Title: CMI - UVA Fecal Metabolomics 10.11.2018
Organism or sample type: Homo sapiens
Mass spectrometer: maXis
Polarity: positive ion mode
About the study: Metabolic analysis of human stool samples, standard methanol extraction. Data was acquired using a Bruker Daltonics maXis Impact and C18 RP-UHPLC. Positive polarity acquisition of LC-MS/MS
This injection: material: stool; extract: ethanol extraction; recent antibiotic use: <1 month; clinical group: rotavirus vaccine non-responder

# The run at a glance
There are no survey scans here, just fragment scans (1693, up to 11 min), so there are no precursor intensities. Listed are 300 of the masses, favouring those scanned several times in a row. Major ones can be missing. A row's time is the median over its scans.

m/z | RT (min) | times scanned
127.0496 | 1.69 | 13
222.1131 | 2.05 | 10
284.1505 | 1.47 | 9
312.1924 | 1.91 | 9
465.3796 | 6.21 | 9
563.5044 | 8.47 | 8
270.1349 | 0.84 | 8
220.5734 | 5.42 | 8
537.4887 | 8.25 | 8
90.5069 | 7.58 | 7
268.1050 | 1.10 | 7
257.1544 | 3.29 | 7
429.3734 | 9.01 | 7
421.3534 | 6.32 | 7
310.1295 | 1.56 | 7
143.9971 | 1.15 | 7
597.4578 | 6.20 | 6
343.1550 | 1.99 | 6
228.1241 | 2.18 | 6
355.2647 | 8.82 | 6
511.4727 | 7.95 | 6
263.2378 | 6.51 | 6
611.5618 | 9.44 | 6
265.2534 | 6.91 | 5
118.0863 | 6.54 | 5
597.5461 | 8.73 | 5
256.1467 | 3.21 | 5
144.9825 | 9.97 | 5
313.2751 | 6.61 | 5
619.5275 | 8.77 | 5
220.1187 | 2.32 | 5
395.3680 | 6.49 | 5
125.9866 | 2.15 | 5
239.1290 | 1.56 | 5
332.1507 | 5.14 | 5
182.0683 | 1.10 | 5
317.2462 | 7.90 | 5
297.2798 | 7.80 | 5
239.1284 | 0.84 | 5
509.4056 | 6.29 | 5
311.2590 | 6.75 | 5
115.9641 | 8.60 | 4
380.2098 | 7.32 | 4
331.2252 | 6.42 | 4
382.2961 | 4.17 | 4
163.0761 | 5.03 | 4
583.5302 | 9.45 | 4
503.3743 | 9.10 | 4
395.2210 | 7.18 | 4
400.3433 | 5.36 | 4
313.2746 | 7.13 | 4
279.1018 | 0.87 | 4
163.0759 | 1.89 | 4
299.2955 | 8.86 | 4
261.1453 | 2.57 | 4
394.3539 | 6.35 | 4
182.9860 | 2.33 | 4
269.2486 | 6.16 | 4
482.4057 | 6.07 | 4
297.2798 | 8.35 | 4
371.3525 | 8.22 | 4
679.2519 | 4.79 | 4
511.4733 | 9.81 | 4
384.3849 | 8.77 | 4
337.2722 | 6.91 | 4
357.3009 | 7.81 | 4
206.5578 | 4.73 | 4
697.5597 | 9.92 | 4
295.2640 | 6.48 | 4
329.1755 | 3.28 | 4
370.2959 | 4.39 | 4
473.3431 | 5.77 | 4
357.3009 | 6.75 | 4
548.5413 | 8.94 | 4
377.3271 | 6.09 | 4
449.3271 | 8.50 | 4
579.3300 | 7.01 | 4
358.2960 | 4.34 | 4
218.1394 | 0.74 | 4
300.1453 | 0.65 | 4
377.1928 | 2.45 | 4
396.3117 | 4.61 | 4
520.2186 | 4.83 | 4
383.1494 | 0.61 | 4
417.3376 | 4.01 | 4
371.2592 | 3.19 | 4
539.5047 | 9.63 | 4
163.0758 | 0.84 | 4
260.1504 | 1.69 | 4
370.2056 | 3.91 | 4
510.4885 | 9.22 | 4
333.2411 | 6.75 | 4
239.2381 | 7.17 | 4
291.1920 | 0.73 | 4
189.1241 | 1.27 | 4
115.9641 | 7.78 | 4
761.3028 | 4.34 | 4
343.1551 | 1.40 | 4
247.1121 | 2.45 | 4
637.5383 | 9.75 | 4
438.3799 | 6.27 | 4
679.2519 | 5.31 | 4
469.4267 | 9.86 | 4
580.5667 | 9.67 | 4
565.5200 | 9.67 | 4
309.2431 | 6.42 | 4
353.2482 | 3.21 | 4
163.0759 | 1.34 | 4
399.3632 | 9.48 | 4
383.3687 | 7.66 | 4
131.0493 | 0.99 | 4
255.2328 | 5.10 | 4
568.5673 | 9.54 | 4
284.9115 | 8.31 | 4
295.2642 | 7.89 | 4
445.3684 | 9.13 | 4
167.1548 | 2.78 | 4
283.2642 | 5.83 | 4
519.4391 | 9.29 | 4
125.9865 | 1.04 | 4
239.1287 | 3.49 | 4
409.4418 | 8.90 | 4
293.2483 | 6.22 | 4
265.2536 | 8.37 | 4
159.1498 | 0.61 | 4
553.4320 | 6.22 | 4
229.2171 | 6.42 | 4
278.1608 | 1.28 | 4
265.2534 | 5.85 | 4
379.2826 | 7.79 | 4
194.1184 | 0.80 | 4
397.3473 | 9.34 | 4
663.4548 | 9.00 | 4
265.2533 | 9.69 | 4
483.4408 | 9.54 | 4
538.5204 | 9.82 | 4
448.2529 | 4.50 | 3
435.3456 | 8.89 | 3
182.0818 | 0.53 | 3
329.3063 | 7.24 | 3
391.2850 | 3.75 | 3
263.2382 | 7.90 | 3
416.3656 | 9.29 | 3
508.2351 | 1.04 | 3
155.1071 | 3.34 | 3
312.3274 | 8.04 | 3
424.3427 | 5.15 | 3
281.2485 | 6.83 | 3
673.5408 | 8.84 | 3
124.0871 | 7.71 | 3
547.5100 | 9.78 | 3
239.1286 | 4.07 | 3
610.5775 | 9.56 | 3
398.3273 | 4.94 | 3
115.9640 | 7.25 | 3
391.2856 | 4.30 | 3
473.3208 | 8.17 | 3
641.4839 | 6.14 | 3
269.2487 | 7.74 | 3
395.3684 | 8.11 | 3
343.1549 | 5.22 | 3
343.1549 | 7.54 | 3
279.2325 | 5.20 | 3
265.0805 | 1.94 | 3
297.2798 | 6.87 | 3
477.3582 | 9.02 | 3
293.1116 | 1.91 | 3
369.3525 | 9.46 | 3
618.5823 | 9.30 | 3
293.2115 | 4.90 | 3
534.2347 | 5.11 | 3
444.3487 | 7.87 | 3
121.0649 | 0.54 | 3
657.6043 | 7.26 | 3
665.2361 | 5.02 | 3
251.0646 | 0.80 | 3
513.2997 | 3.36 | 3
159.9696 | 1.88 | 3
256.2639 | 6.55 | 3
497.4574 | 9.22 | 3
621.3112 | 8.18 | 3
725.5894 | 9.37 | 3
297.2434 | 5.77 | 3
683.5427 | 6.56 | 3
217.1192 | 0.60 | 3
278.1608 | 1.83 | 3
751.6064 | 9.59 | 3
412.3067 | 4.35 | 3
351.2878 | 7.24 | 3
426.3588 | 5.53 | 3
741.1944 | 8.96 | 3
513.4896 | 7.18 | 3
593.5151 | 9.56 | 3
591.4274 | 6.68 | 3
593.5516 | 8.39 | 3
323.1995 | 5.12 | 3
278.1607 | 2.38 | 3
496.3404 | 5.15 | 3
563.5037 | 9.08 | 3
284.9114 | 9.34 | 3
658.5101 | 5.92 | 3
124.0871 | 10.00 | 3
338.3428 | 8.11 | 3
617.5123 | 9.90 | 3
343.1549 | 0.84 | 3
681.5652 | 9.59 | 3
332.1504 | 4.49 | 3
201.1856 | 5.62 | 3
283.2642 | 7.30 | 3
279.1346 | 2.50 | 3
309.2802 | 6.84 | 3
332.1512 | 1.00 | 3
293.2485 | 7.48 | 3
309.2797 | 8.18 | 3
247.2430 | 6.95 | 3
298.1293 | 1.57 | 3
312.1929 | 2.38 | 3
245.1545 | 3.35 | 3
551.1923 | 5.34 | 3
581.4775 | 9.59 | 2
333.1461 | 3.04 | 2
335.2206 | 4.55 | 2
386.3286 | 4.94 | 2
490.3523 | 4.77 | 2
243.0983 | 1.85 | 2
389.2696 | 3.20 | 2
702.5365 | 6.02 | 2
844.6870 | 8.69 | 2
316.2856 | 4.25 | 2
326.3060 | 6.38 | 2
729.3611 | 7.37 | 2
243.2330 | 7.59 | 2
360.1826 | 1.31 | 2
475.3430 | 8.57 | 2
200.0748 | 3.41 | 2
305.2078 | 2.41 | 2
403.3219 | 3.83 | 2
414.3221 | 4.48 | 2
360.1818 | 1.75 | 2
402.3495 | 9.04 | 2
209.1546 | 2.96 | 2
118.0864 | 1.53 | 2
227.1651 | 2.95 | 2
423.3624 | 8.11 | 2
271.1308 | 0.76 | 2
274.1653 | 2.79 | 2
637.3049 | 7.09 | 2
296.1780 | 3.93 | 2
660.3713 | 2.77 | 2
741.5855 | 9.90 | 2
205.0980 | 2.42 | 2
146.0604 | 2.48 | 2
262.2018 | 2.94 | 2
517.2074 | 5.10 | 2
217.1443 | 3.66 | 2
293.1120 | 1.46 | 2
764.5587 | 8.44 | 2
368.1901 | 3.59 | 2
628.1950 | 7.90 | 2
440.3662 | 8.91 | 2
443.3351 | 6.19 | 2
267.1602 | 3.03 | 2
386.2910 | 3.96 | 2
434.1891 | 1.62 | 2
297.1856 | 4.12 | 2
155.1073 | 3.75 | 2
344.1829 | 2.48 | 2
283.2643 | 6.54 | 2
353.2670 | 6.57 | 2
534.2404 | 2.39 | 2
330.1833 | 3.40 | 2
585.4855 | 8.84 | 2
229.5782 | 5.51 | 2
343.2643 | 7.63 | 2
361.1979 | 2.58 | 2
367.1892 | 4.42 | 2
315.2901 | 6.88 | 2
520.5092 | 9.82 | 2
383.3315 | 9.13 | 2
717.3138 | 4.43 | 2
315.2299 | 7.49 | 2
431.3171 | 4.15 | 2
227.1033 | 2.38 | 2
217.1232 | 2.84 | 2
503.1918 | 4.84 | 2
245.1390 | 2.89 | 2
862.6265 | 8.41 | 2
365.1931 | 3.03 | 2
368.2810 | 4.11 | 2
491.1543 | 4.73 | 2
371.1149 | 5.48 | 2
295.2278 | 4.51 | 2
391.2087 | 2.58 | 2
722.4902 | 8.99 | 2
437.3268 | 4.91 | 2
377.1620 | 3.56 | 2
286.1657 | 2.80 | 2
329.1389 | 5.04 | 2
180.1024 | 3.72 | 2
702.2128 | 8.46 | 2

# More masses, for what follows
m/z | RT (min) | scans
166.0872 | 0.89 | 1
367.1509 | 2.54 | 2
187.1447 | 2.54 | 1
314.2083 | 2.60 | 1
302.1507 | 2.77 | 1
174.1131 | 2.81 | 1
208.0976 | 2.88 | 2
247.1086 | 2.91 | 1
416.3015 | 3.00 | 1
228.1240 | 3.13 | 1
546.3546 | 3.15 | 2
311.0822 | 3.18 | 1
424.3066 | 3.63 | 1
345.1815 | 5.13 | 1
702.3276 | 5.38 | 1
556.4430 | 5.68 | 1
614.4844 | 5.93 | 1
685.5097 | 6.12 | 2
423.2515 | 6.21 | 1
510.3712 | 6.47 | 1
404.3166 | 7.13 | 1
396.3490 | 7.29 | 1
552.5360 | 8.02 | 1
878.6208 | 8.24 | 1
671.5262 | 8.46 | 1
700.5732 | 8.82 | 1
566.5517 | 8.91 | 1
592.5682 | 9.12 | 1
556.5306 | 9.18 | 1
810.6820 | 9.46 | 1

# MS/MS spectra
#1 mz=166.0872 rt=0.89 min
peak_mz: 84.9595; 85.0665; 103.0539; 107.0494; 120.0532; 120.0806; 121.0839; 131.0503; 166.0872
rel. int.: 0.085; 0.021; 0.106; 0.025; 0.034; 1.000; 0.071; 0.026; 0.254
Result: Level 2: Phenylalanine | C9H11NO2 | [M+H]+ | NC(Cc1ccccc1)C(=O)O Isomers are not excluded.
Peak assignments:
103.0539 C8H7+ (loss of CH5NO2)
107.0494 C7H7O+ (loss of C2H5NO)
120.0806 C8H10N+ (loss of CH2O2)
131.0503 C9H7O+ (loss of H2O + NH3)
166.0872 C9H12NO2+ (precursor)

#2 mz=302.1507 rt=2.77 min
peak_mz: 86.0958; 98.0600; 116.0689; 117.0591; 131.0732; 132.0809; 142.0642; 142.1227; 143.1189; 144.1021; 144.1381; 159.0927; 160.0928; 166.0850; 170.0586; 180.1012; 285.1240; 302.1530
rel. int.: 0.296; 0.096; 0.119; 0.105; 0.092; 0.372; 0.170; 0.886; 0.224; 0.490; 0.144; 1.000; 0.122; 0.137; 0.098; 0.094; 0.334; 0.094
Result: [M+H]+ of C16H19N3O3; probably trp-pro, NC(Cc1c[nH]c2ccccc12)C(=O)N1CCCC1C(=O)O or a near isomer.
Peak assignments:
86.0958 C5H12N+
98.0600 C5H8NO+
132.0809 C9H10N+ (loss of C7H10N2O3)
142.1227 C8H16NO+ (loss of C8H4N2O2)
143.1189 C7H15N2O+ (loss of C9H5NO2)
144.1021 C7H14NO2+ (loss of C9H6N2O)
159.0927 C10H11N2+ (loss of C6H9NO3)
285.1240 C16H17N2O3+ (loss of NH3)
302.1530 C16H20N3O3+ (precursor)

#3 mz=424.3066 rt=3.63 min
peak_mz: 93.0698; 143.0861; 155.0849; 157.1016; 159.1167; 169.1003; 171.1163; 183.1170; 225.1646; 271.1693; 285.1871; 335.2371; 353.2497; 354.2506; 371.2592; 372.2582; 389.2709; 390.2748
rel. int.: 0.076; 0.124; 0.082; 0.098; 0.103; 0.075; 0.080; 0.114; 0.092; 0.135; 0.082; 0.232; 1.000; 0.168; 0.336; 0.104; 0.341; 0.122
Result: [M+NH4]+ of C24H38O5; best candidate, uncertain: 7-Ketodeoxycholic acid, CC(CCC(=O)O)C1CCC2C3C(=O)CC4CC(O)CCC4(C)C3CC(O)C12C. Class: Steroids and steroid derivatives.
Candidates for C24H38O5 [M+NH4]+, with the chance of each:
7-Ketodeoxycholic acid, CC(CCC(=O)O)C1CCC2C3C(=O)CC4CC(O)CCC4(C)C3CC(O)C12C (0.64)
something else (0.36)
Peak assignments:
93.0698 C7H9+
143.0861 C11H11+
155.0849 C12H11+
157.1016 C12H13+
159.1167 C12H15+
171.1163 C13H15+
183.1170 C14H15+
225.1646 C17H21+
335.2371 C24H31O+
353.2497 C24H33O2+
371.2592 C24H35O3+ (loss of 2 H2O + NH3)
389.2709 C24H37O4+ (loss of H2O + NH3)

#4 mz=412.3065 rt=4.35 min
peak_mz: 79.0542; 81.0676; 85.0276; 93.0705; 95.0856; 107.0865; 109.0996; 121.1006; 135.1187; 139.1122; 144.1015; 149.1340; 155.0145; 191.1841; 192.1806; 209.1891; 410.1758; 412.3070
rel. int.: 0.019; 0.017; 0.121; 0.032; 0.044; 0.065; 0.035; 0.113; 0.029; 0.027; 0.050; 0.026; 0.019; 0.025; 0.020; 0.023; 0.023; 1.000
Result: Level 3: CAR 16:2;O | C23H41NO5 | [M+H]+.
Peak assignments:
79.0542 C6H7+
85.0276 C4H5O2+
93.0705 C7H9+
95.0856 C7H11+
107.0865 C8H11+
121.1006 C9H13+
139.1122 C9H15O+
144.1015 C7H14NO2+
412.3070 C23H42NO5+ (precursor)

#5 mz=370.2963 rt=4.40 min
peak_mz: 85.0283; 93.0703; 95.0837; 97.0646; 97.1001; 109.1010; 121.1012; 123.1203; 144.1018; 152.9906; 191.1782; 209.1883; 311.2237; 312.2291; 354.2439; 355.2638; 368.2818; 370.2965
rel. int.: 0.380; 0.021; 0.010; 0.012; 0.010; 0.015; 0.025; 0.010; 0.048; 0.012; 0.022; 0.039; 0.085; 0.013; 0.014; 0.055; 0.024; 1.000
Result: Level 3: CAR 14:1 | C21H39NO4 | [M+H]+. The chain is known only by its carbons and double bonds.
Peak assignments:
85.0283 C4H5O2+
93.0703 C7H9+
121.1012 C9H13+
144.1018 C7H14NO2+
311.2237 C18H31O4+ (loss of C3H9N)
370.2965 C21H40NO4+ (precursor)

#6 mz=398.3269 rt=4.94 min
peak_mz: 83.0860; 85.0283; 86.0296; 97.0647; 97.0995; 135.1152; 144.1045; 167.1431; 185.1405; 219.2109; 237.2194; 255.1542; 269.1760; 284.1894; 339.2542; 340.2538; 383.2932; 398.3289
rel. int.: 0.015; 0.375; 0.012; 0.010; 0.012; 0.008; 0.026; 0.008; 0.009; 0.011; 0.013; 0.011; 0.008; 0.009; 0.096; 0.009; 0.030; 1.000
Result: Level 3: C23H44NO4 | [M]+ | CAR 16:1 or isomer.
Peak assignments:
83.0860 C6H11+
85.0283 C4H5O2+
339.2542 C20H35O4+ (loss of C3H9N)
398.3289 C23H44NO4+ (precursor)

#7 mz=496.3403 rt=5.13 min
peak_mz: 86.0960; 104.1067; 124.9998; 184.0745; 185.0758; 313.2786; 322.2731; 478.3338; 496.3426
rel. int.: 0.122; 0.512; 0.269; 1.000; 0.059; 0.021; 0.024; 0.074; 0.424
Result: Lipid: LPC 16:0 (C24H50NO7P, [M+H]+).
Peak assignments:
86.0960 C5H12N+
104.1067 C5H14NO+
124.9998 C2H6O4P+
184.0745 C5H15NO4P+
496.3426 C24H51NO7P+ (precursor)

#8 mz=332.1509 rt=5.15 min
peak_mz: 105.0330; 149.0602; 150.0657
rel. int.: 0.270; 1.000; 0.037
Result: [M+NH4]+ of C18H18O5: Diethylene glycol dibenzoate, O=C(OCCOCCOC(=O)c1ccccc1)c1ccccc1.
Candidates for C18H18O5 [M+NH4]+, with the chance of each:
Diethylene glycol dibenzoate, O=C(OCCOCCOC(=O)c1ccccc1)c1ccccc1 (0.96)
something else (0.04)
Peak assignments:
105.0330 C7H5O+ benzoyl
149.0602 C9H9O2+ (*CCOC(=O)c1ccccc1)

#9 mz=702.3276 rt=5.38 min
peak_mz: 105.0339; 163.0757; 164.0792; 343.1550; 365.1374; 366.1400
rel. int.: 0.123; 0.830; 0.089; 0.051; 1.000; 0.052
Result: [2M+NH4]+ of C20H22O5; a weak lead is Di(propylene glycol) dibenzoate, CC(COCC(C)OC(=O)c1ccccc1)OC(=O)c1ccccc1 or something close to it. This ion alone may not settle the call.
Peak assignments:
105.0339 C7H5O+
163.0757 C10H11O2+
343.1550 C20H23O5+
365.1374 C22H21O5+

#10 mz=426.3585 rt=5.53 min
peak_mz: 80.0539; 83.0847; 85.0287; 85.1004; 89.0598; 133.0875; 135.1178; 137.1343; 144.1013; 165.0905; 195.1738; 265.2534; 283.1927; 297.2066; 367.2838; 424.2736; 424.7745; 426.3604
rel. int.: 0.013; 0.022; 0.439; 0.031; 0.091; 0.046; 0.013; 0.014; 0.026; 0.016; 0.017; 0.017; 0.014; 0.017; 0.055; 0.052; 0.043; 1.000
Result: Fragments are those of a acylcarnitine. Mass fits CAR 18:1, C25H47NO4, as [M+H]+.
Peak assignments:
83.0847 C6H11+
85.0287 C4H5O2+
85.1004 C6H13+
144.1013 C7H14NO2+
367.2838 C22H39O4+ (loss of C3H9N)
426.3604 C25H48NO4+ (precursor)

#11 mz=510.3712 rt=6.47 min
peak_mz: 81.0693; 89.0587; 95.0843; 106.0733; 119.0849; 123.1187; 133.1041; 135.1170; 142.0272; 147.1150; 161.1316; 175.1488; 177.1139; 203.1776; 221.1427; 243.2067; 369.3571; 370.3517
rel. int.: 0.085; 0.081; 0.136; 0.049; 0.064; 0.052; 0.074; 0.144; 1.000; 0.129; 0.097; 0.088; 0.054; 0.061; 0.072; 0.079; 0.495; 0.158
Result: [M+H]+ of C29H52NO4P; a weak lead is CC(C)CCCC(C)C1CCC2C3CC=C4CC(OP(=O)(O)OCCN)CCC4(C)C3CCC12C or something close to it. This scan alone may not settle the call.
Candidates, with the chance of each:
CC(C)CCCC(C)C1CCC2C3CC=C4CC(OP(=O)(O)OCCN)CCC4(C)C3CCC12C as [M+H]+ (0.17)
CC(C)CCCC(C)C1CCC2C3CC=C4CC(OP5(=O)OCCO5)CCC4(C)C3CCC12C as [M+NH4]+ (0.05)
something else (0.78)
Peak assignments:
81.0693 C6H9+
119.0849 C9H11+
135.1170 C10H15+
142.0272 C2H9NO4P+
175.1488 C13H19+

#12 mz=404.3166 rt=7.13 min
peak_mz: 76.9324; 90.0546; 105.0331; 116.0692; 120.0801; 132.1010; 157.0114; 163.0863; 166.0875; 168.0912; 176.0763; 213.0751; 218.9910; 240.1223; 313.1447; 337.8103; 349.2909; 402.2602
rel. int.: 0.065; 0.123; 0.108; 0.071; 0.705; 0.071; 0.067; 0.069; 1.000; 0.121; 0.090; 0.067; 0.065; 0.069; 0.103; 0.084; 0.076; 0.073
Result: [M+H]+ of C25H41NO3; probably Phe-C16:0, CCCCCCCCCCCCCCCC(=O)NC(Cc1ccccc1)C(=O)O or a near isomer. Class: Carboxylic acids and derivatives.
Candidates for C25H41NO3 [M+H]+, with the chance of each:
Phe-C16:0, CCCCCCCCCCCCCCCC(=O)NC(Cc1ccccc1)C(=O)O (0.45)
something else (0.55)
Peak assignments:
90.0546 C3H8NO2+
105.0331 C7H5O+
120.0801 C8H10N+
166.0875 C9H12NO2+

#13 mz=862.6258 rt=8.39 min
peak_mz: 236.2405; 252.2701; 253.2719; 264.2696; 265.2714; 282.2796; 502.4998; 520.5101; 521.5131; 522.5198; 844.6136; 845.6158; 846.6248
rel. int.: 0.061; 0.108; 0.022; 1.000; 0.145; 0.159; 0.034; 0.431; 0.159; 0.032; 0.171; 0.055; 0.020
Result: Lipid Hex2Cer 18:1;O2/16:0 (C46H87NO13, [M+H]+), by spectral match.
Peak assignments:
252.2701 C17H34N+
264.2696 C18H34N+
282.2796 C18H36NO+
502.4998 C34H64NO+
520.5101 C34H66NO2+
844.6136 C46H86NO12+ (loss of H2O)

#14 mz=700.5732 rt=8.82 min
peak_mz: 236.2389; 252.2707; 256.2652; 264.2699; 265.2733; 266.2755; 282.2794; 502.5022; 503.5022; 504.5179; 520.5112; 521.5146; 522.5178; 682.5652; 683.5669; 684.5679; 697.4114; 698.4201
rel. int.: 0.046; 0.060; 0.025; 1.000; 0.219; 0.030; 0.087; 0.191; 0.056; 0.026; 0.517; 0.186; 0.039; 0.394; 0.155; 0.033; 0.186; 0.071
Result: Lipid: HexCer 18:1;O2/16:0 (C40H77NO8, [M+H]+).
Peak assignments:
264.2699 C18H34N+
282.2794 C18H36NO+
520.5112 C34H66NO2+ (loss of C6H12O6)
682.5652 C40H76NO7+ (loss of H2O)

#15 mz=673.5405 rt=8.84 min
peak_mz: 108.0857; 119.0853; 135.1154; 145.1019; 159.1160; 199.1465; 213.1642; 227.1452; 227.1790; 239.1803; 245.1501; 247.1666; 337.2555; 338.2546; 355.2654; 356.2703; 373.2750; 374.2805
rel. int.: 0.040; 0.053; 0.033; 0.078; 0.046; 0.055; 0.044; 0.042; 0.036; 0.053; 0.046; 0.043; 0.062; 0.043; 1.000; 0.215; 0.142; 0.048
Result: [M+H]+ of C42H72O6; probably CCCCCCCCC=CCCCCCCCC(=O)OC1CCC2(C)C(C1)CC(O)C1C2CC(O)C2(C)C(C(C)CCC(=O)O)CCC12 or a near isomer. Class: Steroids and steroid derivatives.
Candidates for C42H72O6 [M+H]+, with the chance of each:
CCCCCCCCC=CCCCCCCCC(=O)OC1CCC2(C)C(C1)CC(O)C1C2CC(O)C2(C)C(C(C)CCC(=O)O)CCC12 (0.11)
something else (0.89)
Peak assignments:
119.0853 C9H11+
145.1019 C11H13+
213.1642 C16H21+
239.1803 C18H23+
355.2654 C24H35O2+
373.2750 C24H37O3+

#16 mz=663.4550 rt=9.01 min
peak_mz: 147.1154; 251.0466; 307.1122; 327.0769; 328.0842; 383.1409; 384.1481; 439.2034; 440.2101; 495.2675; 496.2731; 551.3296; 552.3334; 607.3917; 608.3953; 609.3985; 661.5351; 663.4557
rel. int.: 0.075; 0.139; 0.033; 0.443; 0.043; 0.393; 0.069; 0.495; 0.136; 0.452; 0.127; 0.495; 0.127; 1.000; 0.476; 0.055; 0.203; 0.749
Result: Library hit: Tris(2,4-di-tert-butylphenyl)phosphate; C42H63O4P; [M+H]+; CC(C)(C)c1ccc(OP(=O)(Oc2ccc(C(C)(C)C)cc2C(C)(C)C)Oc2ccc(C(C)(C)C)cc2C(C)(C)C)c(C(C)(C)C)c1. Isomers are not excluded. Class: Organic acids and derivatives > Organic phosphoric acids and derivatives.
Peak assignments:
383.1409 C22H24O4P+
439.2034 C26H32O4P+
440.2101 C26H33O4P+•
495.2675 C30H40O4P+ (loss of C12H24)
551.3296 C34H48O4P+ (loss of C8H16)
607.3917 C38H56O4P+ (loss of C4H8)
663.4557 C42H64O4P+ (precursor)

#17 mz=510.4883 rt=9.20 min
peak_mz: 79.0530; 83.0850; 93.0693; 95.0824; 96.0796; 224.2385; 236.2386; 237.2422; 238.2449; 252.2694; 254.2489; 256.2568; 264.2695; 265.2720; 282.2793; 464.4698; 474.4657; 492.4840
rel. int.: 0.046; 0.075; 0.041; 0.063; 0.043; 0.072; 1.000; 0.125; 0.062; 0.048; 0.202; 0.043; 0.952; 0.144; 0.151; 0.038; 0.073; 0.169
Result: Lipid: Cer 32:1;O2 (C32H63NO3, [M+H]+). Only the total of carbons and double bonds is known.
Peak assignments:
83.0850 C6H11+
93.0693 C7H9+
224.2385 C15H30N+
236.2386 C16H30N+
252.2694 C17H34N+
254.2489 C16H32NO+
264.2695 C18H34N+
282.2793 C18H36NO+
474.4657 C32H60NO+ (loss of 2 H2O)

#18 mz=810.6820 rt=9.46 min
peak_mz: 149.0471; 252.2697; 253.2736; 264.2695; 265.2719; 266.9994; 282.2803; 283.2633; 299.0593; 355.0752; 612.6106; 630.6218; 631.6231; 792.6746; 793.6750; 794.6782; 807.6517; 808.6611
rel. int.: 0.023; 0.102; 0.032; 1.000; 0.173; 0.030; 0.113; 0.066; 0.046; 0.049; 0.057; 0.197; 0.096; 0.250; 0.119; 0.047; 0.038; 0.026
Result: HexCer 18:1;O2/24:1, C48H91NO8, [M+H]+; hexosylceramide by its class-specific fragments. Double-bond positions are not determined.
Peak assignments:
252.2697 C17H34N+
264.2695 C18H34N+
282.2803 C18H36NO+
283.2633 C18H35O2+
612.6106 C42H78NO+ (loss of C6H14O7)
630.6218 C42H80NO2+ (loss of C6H12O6)
792.6746 C48H90NO7+ (loss of H2O)

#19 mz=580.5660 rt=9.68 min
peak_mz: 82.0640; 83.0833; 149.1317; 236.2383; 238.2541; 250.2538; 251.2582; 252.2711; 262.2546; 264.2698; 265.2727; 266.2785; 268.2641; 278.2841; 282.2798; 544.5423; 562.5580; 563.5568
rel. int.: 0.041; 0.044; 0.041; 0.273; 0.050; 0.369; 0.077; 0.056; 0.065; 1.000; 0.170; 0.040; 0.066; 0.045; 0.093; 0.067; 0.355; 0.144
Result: ceramide; Cer 37:1;O2; C37H73NO3; [M+H]+.
Peak assignments:
236.2383 C16H30N+
238.2541 C16H32N+
250.2538 C17H32N+
262.2546 C18H32N+
264.2698 C18H34N+
268.2641 C17H34NO+
278.2841 C19H36N+
282.2798 C18H36NO+
562.5580 C37H72NO2+ (loss of H2O)

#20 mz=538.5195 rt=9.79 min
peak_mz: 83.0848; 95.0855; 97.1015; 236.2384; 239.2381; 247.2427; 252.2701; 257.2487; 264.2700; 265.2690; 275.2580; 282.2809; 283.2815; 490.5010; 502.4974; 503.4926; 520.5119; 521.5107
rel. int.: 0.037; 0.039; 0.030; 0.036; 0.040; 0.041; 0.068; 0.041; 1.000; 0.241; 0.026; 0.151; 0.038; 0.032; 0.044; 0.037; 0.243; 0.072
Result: [M+H]+ of Cer 18:1;O2/16:0, C34H67NO3 (rule-based lipid annotation).
Peak assignments:
247.2427 C18H31+
252.2701 C17H34N+
257.2487 C16H33O2+
264.2700 C18H34N+
282.2809 C18H36NO+
502.4974 C34H64NO+ (loss of 2 H2O)
520.5119 C34H66NO2+ (loss of H2O)

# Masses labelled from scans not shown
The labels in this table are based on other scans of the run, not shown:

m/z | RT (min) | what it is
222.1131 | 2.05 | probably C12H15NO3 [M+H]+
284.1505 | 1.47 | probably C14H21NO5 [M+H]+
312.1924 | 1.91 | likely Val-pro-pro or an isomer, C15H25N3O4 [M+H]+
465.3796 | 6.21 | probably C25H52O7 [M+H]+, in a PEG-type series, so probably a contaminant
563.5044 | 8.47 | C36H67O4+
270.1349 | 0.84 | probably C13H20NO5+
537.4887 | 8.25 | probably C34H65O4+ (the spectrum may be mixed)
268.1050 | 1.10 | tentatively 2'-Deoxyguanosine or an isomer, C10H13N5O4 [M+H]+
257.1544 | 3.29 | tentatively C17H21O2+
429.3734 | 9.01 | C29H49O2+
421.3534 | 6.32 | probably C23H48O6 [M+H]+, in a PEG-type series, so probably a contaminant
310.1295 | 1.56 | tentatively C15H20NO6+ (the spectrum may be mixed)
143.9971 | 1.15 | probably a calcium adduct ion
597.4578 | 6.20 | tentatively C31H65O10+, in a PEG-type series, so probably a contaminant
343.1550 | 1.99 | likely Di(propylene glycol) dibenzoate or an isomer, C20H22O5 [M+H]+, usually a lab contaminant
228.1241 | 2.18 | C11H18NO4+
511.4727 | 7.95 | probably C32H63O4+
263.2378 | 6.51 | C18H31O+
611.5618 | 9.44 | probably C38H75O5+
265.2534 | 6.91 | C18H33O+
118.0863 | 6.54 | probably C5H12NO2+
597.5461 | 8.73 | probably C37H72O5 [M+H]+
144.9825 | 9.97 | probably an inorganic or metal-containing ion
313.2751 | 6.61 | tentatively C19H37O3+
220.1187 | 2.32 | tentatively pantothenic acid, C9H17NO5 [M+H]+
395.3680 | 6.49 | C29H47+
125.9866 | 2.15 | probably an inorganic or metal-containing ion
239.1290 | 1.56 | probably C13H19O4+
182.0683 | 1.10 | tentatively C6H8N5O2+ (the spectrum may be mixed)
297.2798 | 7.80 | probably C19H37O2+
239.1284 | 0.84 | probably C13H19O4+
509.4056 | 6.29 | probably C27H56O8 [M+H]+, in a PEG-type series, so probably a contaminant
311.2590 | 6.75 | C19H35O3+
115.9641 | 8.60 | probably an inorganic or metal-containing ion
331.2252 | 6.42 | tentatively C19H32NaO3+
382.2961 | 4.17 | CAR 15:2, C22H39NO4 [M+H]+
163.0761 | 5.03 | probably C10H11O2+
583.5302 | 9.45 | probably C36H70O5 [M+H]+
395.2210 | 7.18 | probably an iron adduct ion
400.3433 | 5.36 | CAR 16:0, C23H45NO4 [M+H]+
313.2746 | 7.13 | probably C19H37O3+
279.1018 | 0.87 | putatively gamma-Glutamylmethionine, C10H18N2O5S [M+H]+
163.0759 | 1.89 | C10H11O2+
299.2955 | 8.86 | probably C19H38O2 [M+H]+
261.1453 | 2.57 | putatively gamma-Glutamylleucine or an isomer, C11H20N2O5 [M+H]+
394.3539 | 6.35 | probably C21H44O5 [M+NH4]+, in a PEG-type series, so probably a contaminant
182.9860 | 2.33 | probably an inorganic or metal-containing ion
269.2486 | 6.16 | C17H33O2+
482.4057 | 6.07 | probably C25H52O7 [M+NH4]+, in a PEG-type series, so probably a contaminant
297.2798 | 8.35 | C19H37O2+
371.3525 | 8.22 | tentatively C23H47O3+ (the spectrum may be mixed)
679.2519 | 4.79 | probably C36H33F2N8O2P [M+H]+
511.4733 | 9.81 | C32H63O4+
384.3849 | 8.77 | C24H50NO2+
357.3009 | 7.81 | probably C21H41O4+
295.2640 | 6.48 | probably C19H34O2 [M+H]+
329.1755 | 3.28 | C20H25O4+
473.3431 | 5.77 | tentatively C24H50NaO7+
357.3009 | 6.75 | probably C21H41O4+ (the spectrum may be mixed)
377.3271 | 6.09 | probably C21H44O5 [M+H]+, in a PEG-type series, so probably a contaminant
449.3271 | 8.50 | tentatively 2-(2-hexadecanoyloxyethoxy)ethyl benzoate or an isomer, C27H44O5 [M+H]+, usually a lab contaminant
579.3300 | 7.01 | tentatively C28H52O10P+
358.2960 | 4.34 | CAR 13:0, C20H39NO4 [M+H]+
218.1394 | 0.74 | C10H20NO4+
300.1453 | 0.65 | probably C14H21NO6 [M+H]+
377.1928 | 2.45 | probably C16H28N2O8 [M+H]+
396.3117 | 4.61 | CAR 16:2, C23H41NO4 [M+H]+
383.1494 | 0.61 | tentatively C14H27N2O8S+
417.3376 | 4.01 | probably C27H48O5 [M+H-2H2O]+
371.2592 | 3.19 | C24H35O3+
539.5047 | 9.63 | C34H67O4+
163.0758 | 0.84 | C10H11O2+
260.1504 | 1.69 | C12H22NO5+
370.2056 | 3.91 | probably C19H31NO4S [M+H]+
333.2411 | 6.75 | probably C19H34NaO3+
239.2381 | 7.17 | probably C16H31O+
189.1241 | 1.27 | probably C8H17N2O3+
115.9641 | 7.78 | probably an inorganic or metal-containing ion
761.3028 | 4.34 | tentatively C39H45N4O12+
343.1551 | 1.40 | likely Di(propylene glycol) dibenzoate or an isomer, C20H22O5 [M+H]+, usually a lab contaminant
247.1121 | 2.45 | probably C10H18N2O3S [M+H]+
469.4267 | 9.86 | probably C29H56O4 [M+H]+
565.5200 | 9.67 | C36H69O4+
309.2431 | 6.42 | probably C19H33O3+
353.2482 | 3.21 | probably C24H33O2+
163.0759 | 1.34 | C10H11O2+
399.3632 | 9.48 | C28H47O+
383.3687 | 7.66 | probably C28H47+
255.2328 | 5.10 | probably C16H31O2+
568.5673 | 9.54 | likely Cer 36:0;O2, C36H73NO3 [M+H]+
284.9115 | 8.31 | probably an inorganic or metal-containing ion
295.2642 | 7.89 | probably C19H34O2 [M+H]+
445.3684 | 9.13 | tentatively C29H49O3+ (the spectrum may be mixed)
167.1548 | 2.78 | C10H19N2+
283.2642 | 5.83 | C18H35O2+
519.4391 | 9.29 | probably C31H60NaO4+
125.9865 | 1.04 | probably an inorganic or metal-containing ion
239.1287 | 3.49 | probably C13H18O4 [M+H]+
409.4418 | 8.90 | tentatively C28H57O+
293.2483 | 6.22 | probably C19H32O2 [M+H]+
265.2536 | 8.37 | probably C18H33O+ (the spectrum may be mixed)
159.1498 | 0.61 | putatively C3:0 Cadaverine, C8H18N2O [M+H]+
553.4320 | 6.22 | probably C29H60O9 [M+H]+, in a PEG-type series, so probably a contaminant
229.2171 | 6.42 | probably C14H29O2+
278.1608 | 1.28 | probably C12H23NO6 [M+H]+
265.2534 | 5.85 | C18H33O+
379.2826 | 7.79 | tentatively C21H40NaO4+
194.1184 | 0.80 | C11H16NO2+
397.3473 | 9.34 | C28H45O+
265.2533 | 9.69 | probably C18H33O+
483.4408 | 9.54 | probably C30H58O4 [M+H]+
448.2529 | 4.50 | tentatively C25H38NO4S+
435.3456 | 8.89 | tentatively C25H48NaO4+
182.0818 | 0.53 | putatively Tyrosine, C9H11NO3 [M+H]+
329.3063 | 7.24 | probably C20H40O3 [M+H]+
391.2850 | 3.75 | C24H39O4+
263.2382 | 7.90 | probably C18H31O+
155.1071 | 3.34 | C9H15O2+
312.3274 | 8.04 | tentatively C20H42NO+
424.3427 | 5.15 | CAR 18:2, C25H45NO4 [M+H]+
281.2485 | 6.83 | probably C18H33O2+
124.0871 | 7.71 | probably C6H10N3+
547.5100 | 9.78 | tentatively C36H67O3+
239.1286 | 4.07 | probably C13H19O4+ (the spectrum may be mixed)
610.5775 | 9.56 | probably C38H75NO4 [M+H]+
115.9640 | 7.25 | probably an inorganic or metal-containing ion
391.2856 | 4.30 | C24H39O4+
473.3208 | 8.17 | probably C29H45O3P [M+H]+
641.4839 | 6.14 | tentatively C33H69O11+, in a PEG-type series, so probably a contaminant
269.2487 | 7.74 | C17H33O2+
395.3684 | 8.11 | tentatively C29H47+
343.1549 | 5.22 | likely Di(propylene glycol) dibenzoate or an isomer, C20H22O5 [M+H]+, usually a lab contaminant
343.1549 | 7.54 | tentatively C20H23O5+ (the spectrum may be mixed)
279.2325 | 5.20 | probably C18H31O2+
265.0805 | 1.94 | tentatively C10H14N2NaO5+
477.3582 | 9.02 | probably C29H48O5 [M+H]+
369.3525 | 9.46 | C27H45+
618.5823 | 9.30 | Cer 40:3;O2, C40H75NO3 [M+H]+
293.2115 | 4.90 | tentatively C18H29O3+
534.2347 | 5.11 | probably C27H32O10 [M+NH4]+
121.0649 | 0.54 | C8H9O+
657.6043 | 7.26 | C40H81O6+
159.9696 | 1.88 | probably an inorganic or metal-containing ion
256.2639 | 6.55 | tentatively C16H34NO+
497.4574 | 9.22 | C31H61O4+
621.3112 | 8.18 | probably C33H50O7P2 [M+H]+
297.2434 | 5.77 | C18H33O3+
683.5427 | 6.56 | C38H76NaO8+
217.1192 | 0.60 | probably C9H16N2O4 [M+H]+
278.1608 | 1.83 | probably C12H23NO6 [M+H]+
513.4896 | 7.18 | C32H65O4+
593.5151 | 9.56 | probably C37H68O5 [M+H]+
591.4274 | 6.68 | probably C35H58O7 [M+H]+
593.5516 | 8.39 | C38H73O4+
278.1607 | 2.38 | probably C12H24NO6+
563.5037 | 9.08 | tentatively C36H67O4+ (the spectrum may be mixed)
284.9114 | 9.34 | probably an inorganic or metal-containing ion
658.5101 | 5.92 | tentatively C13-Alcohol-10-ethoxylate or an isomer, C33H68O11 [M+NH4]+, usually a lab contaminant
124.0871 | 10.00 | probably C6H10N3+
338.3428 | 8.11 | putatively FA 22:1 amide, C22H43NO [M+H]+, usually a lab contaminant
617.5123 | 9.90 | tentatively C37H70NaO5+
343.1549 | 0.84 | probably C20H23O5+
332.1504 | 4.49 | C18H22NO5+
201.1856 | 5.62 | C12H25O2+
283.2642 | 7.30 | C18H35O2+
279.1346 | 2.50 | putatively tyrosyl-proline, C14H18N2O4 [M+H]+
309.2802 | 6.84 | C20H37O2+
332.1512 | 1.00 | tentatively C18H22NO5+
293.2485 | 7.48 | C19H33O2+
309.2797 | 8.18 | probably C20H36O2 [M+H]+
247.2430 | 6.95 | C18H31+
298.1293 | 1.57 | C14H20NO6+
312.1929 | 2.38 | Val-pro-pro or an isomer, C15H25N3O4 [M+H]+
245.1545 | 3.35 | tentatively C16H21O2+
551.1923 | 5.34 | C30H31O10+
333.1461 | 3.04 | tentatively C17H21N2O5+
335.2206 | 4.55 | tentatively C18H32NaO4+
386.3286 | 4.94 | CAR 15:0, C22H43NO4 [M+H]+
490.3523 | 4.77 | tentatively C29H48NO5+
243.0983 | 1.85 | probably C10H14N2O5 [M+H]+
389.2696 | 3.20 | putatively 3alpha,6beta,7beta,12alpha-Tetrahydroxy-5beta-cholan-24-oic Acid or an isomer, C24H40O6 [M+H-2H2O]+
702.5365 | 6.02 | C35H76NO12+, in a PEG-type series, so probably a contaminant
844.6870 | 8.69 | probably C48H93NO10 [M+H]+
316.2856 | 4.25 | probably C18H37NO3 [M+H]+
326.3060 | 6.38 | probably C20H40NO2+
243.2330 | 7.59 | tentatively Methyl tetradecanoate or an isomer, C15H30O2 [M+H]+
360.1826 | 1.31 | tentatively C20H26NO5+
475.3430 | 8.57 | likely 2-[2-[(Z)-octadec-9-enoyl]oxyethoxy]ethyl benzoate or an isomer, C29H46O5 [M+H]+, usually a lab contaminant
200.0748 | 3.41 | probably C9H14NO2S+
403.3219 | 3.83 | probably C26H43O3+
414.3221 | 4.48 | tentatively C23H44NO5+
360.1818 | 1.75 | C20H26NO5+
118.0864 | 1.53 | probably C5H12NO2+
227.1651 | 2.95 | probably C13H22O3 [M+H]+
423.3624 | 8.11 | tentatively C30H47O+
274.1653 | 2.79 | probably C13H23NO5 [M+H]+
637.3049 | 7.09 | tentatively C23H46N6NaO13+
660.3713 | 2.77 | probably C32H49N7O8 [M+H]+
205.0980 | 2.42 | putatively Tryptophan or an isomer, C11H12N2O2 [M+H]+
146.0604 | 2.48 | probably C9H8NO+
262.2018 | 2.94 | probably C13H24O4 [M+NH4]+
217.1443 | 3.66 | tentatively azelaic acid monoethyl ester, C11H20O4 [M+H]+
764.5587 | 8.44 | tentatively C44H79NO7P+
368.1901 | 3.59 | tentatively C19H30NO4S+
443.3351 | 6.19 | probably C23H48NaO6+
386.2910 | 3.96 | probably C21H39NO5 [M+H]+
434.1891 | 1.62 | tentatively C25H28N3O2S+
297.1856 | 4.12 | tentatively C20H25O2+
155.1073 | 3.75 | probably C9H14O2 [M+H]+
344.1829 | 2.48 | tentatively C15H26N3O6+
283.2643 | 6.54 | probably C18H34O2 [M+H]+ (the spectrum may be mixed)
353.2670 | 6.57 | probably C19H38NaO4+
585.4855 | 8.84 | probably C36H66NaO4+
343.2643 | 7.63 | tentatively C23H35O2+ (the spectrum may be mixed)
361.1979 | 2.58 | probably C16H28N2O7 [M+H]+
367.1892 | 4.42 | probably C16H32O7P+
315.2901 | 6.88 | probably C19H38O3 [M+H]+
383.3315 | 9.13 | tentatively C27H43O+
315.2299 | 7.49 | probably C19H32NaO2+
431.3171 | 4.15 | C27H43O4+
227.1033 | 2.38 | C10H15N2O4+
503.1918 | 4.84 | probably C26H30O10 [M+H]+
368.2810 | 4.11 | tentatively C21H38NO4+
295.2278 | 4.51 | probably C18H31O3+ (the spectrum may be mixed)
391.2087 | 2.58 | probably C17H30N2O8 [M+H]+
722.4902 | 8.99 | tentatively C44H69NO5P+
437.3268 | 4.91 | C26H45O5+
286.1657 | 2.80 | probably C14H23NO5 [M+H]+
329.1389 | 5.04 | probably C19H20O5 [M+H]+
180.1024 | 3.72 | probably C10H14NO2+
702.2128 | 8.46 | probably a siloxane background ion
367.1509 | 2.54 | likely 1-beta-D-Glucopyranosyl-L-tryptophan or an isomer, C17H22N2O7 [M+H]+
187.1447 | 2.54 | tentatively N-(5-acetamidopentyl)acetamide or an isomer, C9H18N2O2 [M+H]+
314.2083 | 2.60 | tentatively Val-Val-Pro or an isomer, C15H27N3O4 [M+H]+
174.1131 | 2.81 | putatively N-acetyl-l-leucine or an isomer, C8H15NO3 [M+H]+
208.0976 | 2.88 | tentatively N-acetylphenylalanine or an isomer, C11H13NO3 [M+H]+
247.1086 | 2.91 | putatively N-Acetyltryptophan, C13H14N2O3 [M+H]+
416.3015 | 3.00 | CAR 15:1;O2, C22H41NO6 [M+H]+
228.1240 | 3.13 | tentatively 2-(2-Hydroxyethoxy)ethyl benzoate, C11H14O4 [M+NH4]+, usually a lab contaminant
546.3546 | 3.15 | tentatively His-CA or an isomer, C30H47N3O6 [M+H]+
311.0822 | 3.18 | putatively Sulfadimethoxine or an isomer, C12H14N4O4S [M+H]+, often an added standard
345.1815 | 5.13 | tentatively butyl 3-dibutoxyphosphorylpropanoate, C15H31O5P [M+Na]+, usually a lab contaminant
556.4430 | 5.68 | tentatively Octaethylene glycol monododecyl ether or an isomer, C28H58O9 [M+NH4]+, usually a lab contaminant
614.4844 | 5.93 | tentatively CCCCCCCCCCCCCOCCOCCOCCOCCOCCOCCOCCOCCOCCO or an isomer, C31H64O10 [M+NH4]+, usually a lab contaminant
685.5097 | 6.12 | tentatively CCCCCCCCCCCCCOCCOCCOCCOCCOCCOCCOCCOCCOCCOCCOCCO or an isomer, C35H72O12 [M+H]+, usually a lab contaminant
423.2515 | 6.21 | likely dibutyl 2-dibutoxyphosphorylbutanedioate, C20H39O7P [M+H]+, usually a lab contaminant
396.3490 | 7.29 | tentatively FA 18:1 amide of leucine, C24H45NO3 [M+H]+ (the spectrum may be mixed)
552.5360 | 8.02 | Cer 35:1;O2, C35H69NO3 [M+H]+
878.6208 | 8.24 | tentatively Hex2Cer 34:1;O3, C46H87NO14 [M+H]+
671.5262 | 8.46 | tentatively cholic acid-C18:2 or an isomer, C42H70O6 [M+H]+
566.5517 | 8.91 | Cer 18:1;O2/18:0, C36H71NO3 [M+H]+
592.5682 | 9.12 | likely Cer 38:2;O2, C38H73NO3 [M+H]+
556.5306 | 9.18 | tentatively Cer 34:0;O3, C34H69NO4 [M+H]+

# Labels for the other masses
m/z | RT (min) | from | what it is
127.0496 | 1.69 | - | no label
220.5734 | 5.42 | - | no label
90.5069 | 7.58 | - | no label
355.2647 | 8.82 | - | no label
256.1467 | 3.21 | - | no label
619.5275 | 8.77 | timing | probably [M+Na]+ of the molecule that gives 597.5461 (C37H72O5)
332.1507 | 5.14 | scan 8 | Diethylene glycol dibenzoate, C18H18O5 [M+NH4]+, usually a lab contaminant
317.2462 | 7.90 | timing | probably [M+Na]+ of the molecule that gives 295.2642 (C19H34O2)
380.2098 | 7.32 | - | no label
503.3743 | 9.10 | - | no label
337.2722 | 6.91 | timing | probably [M+Na]+ of the molecule that gives 315.2901 (C19H38O3)
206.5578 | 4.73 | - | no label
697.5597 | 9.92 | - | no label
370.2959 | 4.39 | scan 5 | CAR 14:1, C21H39NO4 [M+H]+
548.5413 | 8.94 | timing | probably [M+H-H2O]+ of the molecule that gives 566.5517 (Cer 18:1;O2/18:0)
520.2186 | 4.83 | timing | probably [M+NH4]+ of the molecule that gives 503.1918 (C26H30O10)
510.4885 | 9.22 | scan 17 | Cer 32:1;O2, C32H63NO3 [M+H]+
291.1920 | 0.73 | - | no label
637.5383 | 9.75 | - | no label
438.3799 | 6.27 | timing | probably [M+NH4]+ of the molecule that gives 421.3534 (C23H48O6), in a PEG-type series, so probably a contaminant
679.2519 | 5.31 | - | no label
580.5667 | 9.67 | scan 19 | Cer 37:1;O2, C37H73NO3 [M+H]+
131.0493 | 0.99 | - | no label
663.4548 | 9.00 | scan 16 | putatively Tris(2,4-di-tert-butylphenyl)phosphate, C42H63O4P [M+H]+, usually a lab contaminant
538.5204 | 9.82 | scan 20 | Cer 18:1;O2/16:0, C34H67NO3 [M+H]+
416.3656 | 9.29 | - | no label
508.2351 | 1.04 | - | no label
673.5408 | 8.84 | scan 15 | likely CCCCCCCCC=CCCCCCCCC(=O)OC1CCC2(C)C(C1)CC(O)C1C2CC(O)C2(C)C(C(C)CCC(=O)O)CCC12 or an isomer, C42H72O6 [M+H]+
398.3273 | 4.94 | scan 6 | tentatively CAR 16:1 or an isomer, C23H44NO4 [M]+
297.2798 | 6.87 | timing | probably [M+H-H2O]+ of the molecule that gives 315.2901 (C19H38O3)
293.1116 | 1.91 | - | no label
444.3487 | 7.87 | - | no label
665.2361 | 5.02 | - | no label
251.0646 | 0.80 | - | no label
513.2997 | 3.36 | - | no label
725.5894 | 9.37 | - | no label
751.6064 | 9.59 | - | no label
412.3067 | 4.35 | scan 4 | CAR 16:2;O, C23H41NO5 [M+H]+
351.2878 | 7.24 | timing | probably [M+Na]+ of the molecule that gives 329.3063 (C20H40O3)
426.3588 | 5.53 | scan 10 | CAR 18:1, C25H47NO4 [M+H]+
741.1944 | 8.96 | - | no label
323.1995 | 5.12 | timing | probably [M+H]+ of the molecule that gives 345.1815 (tentatively butyl 3-dibutoxyphosphorylpropanoate), usually a lab contaminant
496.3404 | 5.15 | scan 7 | LPC 16:0, C24H50NO7P [M+H]+
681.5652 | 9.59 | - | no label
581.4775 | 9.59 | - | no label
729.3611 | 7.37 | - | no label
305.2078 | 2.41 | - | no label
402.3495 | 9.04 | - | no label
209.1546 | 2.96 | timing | probably [M+H-H2O]+ of the molecule that gives 227.1651 (C13H22O3)
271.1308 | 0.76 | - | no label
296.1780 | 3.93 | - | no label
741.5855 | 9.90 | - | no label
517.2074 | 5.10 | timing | probably [M+H]+ of the molecule that gives 534.2347 (C27H32O10)
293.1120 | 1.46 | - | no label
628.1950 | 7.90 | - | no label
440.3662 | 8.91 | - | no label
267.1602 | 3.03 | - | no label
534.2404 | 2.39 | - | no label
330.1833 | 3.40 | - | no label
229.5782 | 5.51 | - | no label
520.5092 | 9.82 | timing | probably [M+H-H2O]+ of the molecule that gives 538.5204 (Cer 18:1;O2/16:0)
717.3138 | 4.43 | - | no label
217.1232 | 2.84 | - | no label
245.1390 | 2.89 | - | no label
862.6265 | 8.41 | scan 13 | putatively Hex2Cer 18:1;O2/16:0, C46H87NO13 [M+H]+
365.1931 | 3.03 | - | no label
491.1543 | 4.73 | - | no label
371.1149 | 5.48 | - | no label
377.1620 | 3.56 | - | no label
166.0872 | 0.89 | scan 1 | putatively Phenylalanine, C9H11NO2 [M+H]+
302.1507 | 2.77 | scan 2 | likely trp-pro or an isomer, C16H19N3O3 [M+H]+
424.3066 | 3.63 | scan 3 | tentatively 7-Ketodeoxycholic acid, C24H38O5 [M+NH4]+
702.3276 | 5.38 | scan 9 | tentatively Di(propylene glycol) dibenzoate or an isomer, C20H22O5 [2M+NH4]+, usually a lab contaminant
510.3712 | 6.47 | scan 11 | tentatively CC(C)CCCC(C)C1CCC2C3CC=C4CC(OP(=O)(O)OCCN)CCC4(C)C3CCC12C or an isomer, C29H52NO4P [M+H]+
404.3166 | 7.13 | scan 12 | likely Phe-C16:0 or an isomer, C25H41NO3 [M+H]+
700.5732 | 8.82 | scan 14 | HexCer 18:1;O2/16:0, C40H77NO8 [M+H]+
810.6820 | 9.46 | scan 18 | HexCer 18:1;O2/24:1, C48H91NO8 [M+H]+

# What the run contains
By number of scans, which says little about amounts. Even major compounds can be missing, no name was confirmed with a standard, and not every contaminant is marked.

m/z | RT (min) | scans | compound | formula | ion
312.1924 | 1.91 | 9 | likely Val-pro-pro or an isomer | C15H25N3O4 | [M+H]+
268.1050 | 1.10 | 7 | tentatively 2'-Deoxyguanosine or an isomer | C10H13N5O4 | [M+H]+
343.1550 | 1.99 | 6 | likely Di(propylene glycol) dibenzoate or an isomer, usually a lab contaminant | C20H22O5 | [M+H]+
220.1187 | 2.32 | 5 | tentatively pantothenic acid | C9H17NO5 | [M+H]+
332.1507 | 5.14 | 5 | Diethylene glycol dibenzoate, usually a lab contaminant | C18H18O5 | [M+NH4]+
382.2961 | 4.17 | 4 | CAR 15:2 | C22H39NO4 | [M+H]+
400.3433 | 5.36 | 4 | CAR 16:0 | C23H45NO4 | [M+H]+
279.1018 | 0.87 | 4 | putatively gamma-Glutamylmethionine | C10H18N2O5S | [M+H]+
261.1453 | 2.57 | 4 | putatively gamma-Glutamylleucine or an isomer | C11H20N2O5 | [M+H]+
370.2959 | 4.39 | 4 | CAR 14:1 | C21H39NO4 | [M+H]+
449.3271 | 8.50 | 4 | tentatively 2-(2-hexadecanoyloxyethoxy)ethyl benzoate or an isomer, usually a lab contaminant | C27H44O5 | [M+H]+
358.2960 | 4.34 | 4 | CAR 13:0 | C20H39NO4 | [M+H]+
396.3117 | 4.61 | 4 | CAR 16:2 | C23H41NO4 | [M+H]+
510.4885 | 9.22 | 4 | Cer 32:1;O2 | C32H63NO3 | [M+H]+
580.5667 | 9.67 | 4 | Cer 37:1;O2 | C37H73NO3 | [M+H]+
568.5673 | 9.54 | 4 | likely Cer 36:0;O2 | C36H73NO3 | [M+H]+
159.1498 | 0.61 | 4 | putatively C3:0 Cadaverine | C8H18N2O | [M+H]+
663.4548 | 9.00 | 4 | putatively Tris(2,4-di-tert-butylphenyl)phosphate, usually a lab contaminant | C42H63O4P | [M+H]+
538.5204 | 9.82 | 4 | Cer 18:1;O2/16:0 | C34H67NO3 | [M+H]+
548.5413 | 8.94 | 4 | Cer 18:1;O2/18:0 | C36H71NO3 | probably [M+H-H2O]+
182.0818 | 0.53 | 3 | putatively Tyrosine | C9H11NO3 | [M+H]+
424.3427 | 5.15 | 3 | CAR 18:2 | C25H45NO4 | [M+H]+
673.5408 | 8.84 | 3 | likely CCCCCCCCC=CCCCCCCCC(=O)OC1CCC2(C)C(C1)CC(O)C1C2CC(O)C2(C)C(C(C)CCC(=O)O)CCC12 or an isomer | C42H72O6 | [M+H]+
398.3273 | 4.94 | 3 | tentatively CAR 16:1 or an isomer | C23H44NO4 | [M]+
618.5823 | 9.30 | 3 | Cer 40:3;O2 | C40H75NO3 | [M+H]+
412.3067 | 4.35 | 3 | CAR 16:2;O | C23H41NO5 | [M+H]+
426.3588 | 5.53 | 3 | CAR 18:1 | C25H47NO4 | [M+H]+
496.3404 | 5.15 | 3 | LPC 16:0 | C24H50NO7P | [M+H]+
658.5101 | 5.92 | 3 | tentatively C13-Alcohol-10-ethoxylate or an isomer, usually a lab contaminant | C33H68O11 | [M+NH4]+
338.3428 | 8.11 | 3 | putatively FA 22:1 amide, usually a lab contaminant | C22H43NO | [M+H]+
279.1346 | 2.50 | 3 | putatively tyrosyl-proline | C14H18N2O4 | [M+H]+
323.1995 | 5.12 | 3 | tentatively butyl 3-dibutoxyphosphorylpropanoate, usually a lab contaminant | C15H31O5P | probably [M+H]+
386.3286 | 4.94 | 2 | CAR 15:0 | C22H43NO4 | [M+H]+
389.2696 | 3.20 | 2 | putatively 3alpha,6beta,7beta,12alpha-Tetrahydroxy-5beta-cholan-24-oic Acid or an isomer | C24H40O6 | [M+H-2H2O]+
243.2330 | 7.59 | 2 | tentatively Methyl tetradecanoate or an isomer | C15H30O2 | [M+H]+
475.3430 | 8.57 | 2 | likely 2-[2-[(Z)-octadec-9-enoyl]oxyethoxy]ethyl benzoate or an isomer, usually a lab contaminant | C29H46O5 | [M+H]+
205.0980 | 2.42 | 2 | putatively Tryptophan or an isomer | C11H12N2O2 | [M+H]+
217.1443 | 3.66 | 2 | tentatively azelaic acid monoethyl ester | C11H20O4 | [M+H]+
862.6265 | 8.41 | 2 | putatively Hex2Cer 18:1;O2/16:0 | C46H87NO13 | [M+H]+
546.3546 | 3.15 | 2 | tentatively His-CA or an isomer | C30H47N3O6 | [M+H]+
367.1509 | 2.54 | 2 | likely 1-beta-D-Glucopyranosyl-L-tryptophan or an isomer | C17H22N2O7 | [M+H]+
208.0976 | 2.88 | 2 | tentatively N-acetylphenylalanine or an isomer | C11H13NO3 | [M+H]+
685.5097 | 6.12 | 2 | tentatively CCCCCCCCCCCCCOCCOCCOCCOCCOCCOCCOCCOCCOCCOCCOCCO or an isomer, usually a lab contaminant | C35H72O12 | [M+H]+
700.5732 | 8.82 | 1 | HexCer 18:1;O2/16:0 | C40H77NO8 | [M+H]+
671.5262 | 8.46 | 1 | tentatively cholic acid-C18:2 or an isomer | C42H70O6 | [M+H]+
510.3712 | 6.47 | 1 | tentatively CC(C)CCCC(C)C1CCC2C3CC=C4CC(OP(=O)(O)OCCN)CCC4(C)C3CCC12C or an isomer | C29H52NO4P | [M+H]+
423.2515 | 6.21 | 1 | likely dibutyl 2-dibutoxyphosphorylbutanedioate, usually a lab contaminant | C20H39O7P | [M+H]+
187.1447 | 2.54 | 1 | tentatively N-(5-acetamidopentyl)acetamide or an isomer | C9H18N2O2 | [M+H]+
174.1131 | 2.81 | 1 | putatively N-acetyl-l-leucine or an isomer | C8H15NO3 | [M+H]+
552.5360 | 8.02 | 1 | Cer 35:1;O2 | C35H69NO3 | [M+H]+
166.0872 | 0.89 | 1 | putatively Phenylalanine | C9H11NO2 | [M+H]+
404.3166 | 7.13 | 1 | likely Phe-C16:0 or an isomer | C25H41NO3 | [M+H]+
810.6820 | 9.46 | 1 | HexCer 18:1;O2/24:1 | C48H91NO8 | [M+H]+
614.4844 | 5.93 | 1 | tentatively CCCCCCCCCCCCCOCCOCCOCCOCCOCCOCCOCCOCCOCCO or an isomer, usually a lab contaminant | C31H64O10 | [M+NH4]+
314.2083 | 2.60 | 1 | tentatively Val-Val-Pro or an isomer | C15H27N3O4 | [M+H]+
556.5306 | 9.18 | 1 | tentatively Cer 34:0;O3 | C34H69NO4 | [M+H]+
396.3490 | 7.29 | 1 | tentatively FA 18:1 amide of leucine (the spectrum may be mixed) | C24H45NO3 | [M+H]+
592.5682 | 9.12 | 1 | likely Cer 38:2;O2 | C38H73NO3 | [M+H]+
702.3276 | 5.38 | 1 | tentatively Di(propylene glycol) dibenzoate or an isomer, usually a lab contaminant | C20H22O5 | [2M+NH4]+
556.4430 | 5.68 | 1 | tentatively Octaethylene glycol monododecyl ether or an isomer, usually a lab contaminant | C28H58O9 | [M+NH4]+
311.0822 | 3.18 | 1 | putatively Sulfadimethoxine or an isomer, often an added standard | C12H14N4O4S | [M+H]+
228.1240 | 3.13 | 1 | tentatively 2-(2-Hydroxyethoxy)ethyl benzoate, usually a lab contaminant | C11H14O4 | [M+NH4]+
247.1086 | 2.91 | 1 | putatively N-Acetyltryptophan | C13H14N2O3 | [M+H]+
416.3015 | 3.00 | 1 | CAR 15:1;O2 | C22H41NO6 | [M+H]+
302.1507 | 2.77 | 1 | likely trp-pro or an isomer | C16H19N3O3 | [M+H]+
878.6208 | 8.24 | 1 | tentatively Hex2Cer 34:1;O3 | C46H87NO14 | [M+H]+
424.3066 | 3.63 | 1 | tentatively 7-Ketodeoxycholic acid | C24H38O5 | [M+NH4]+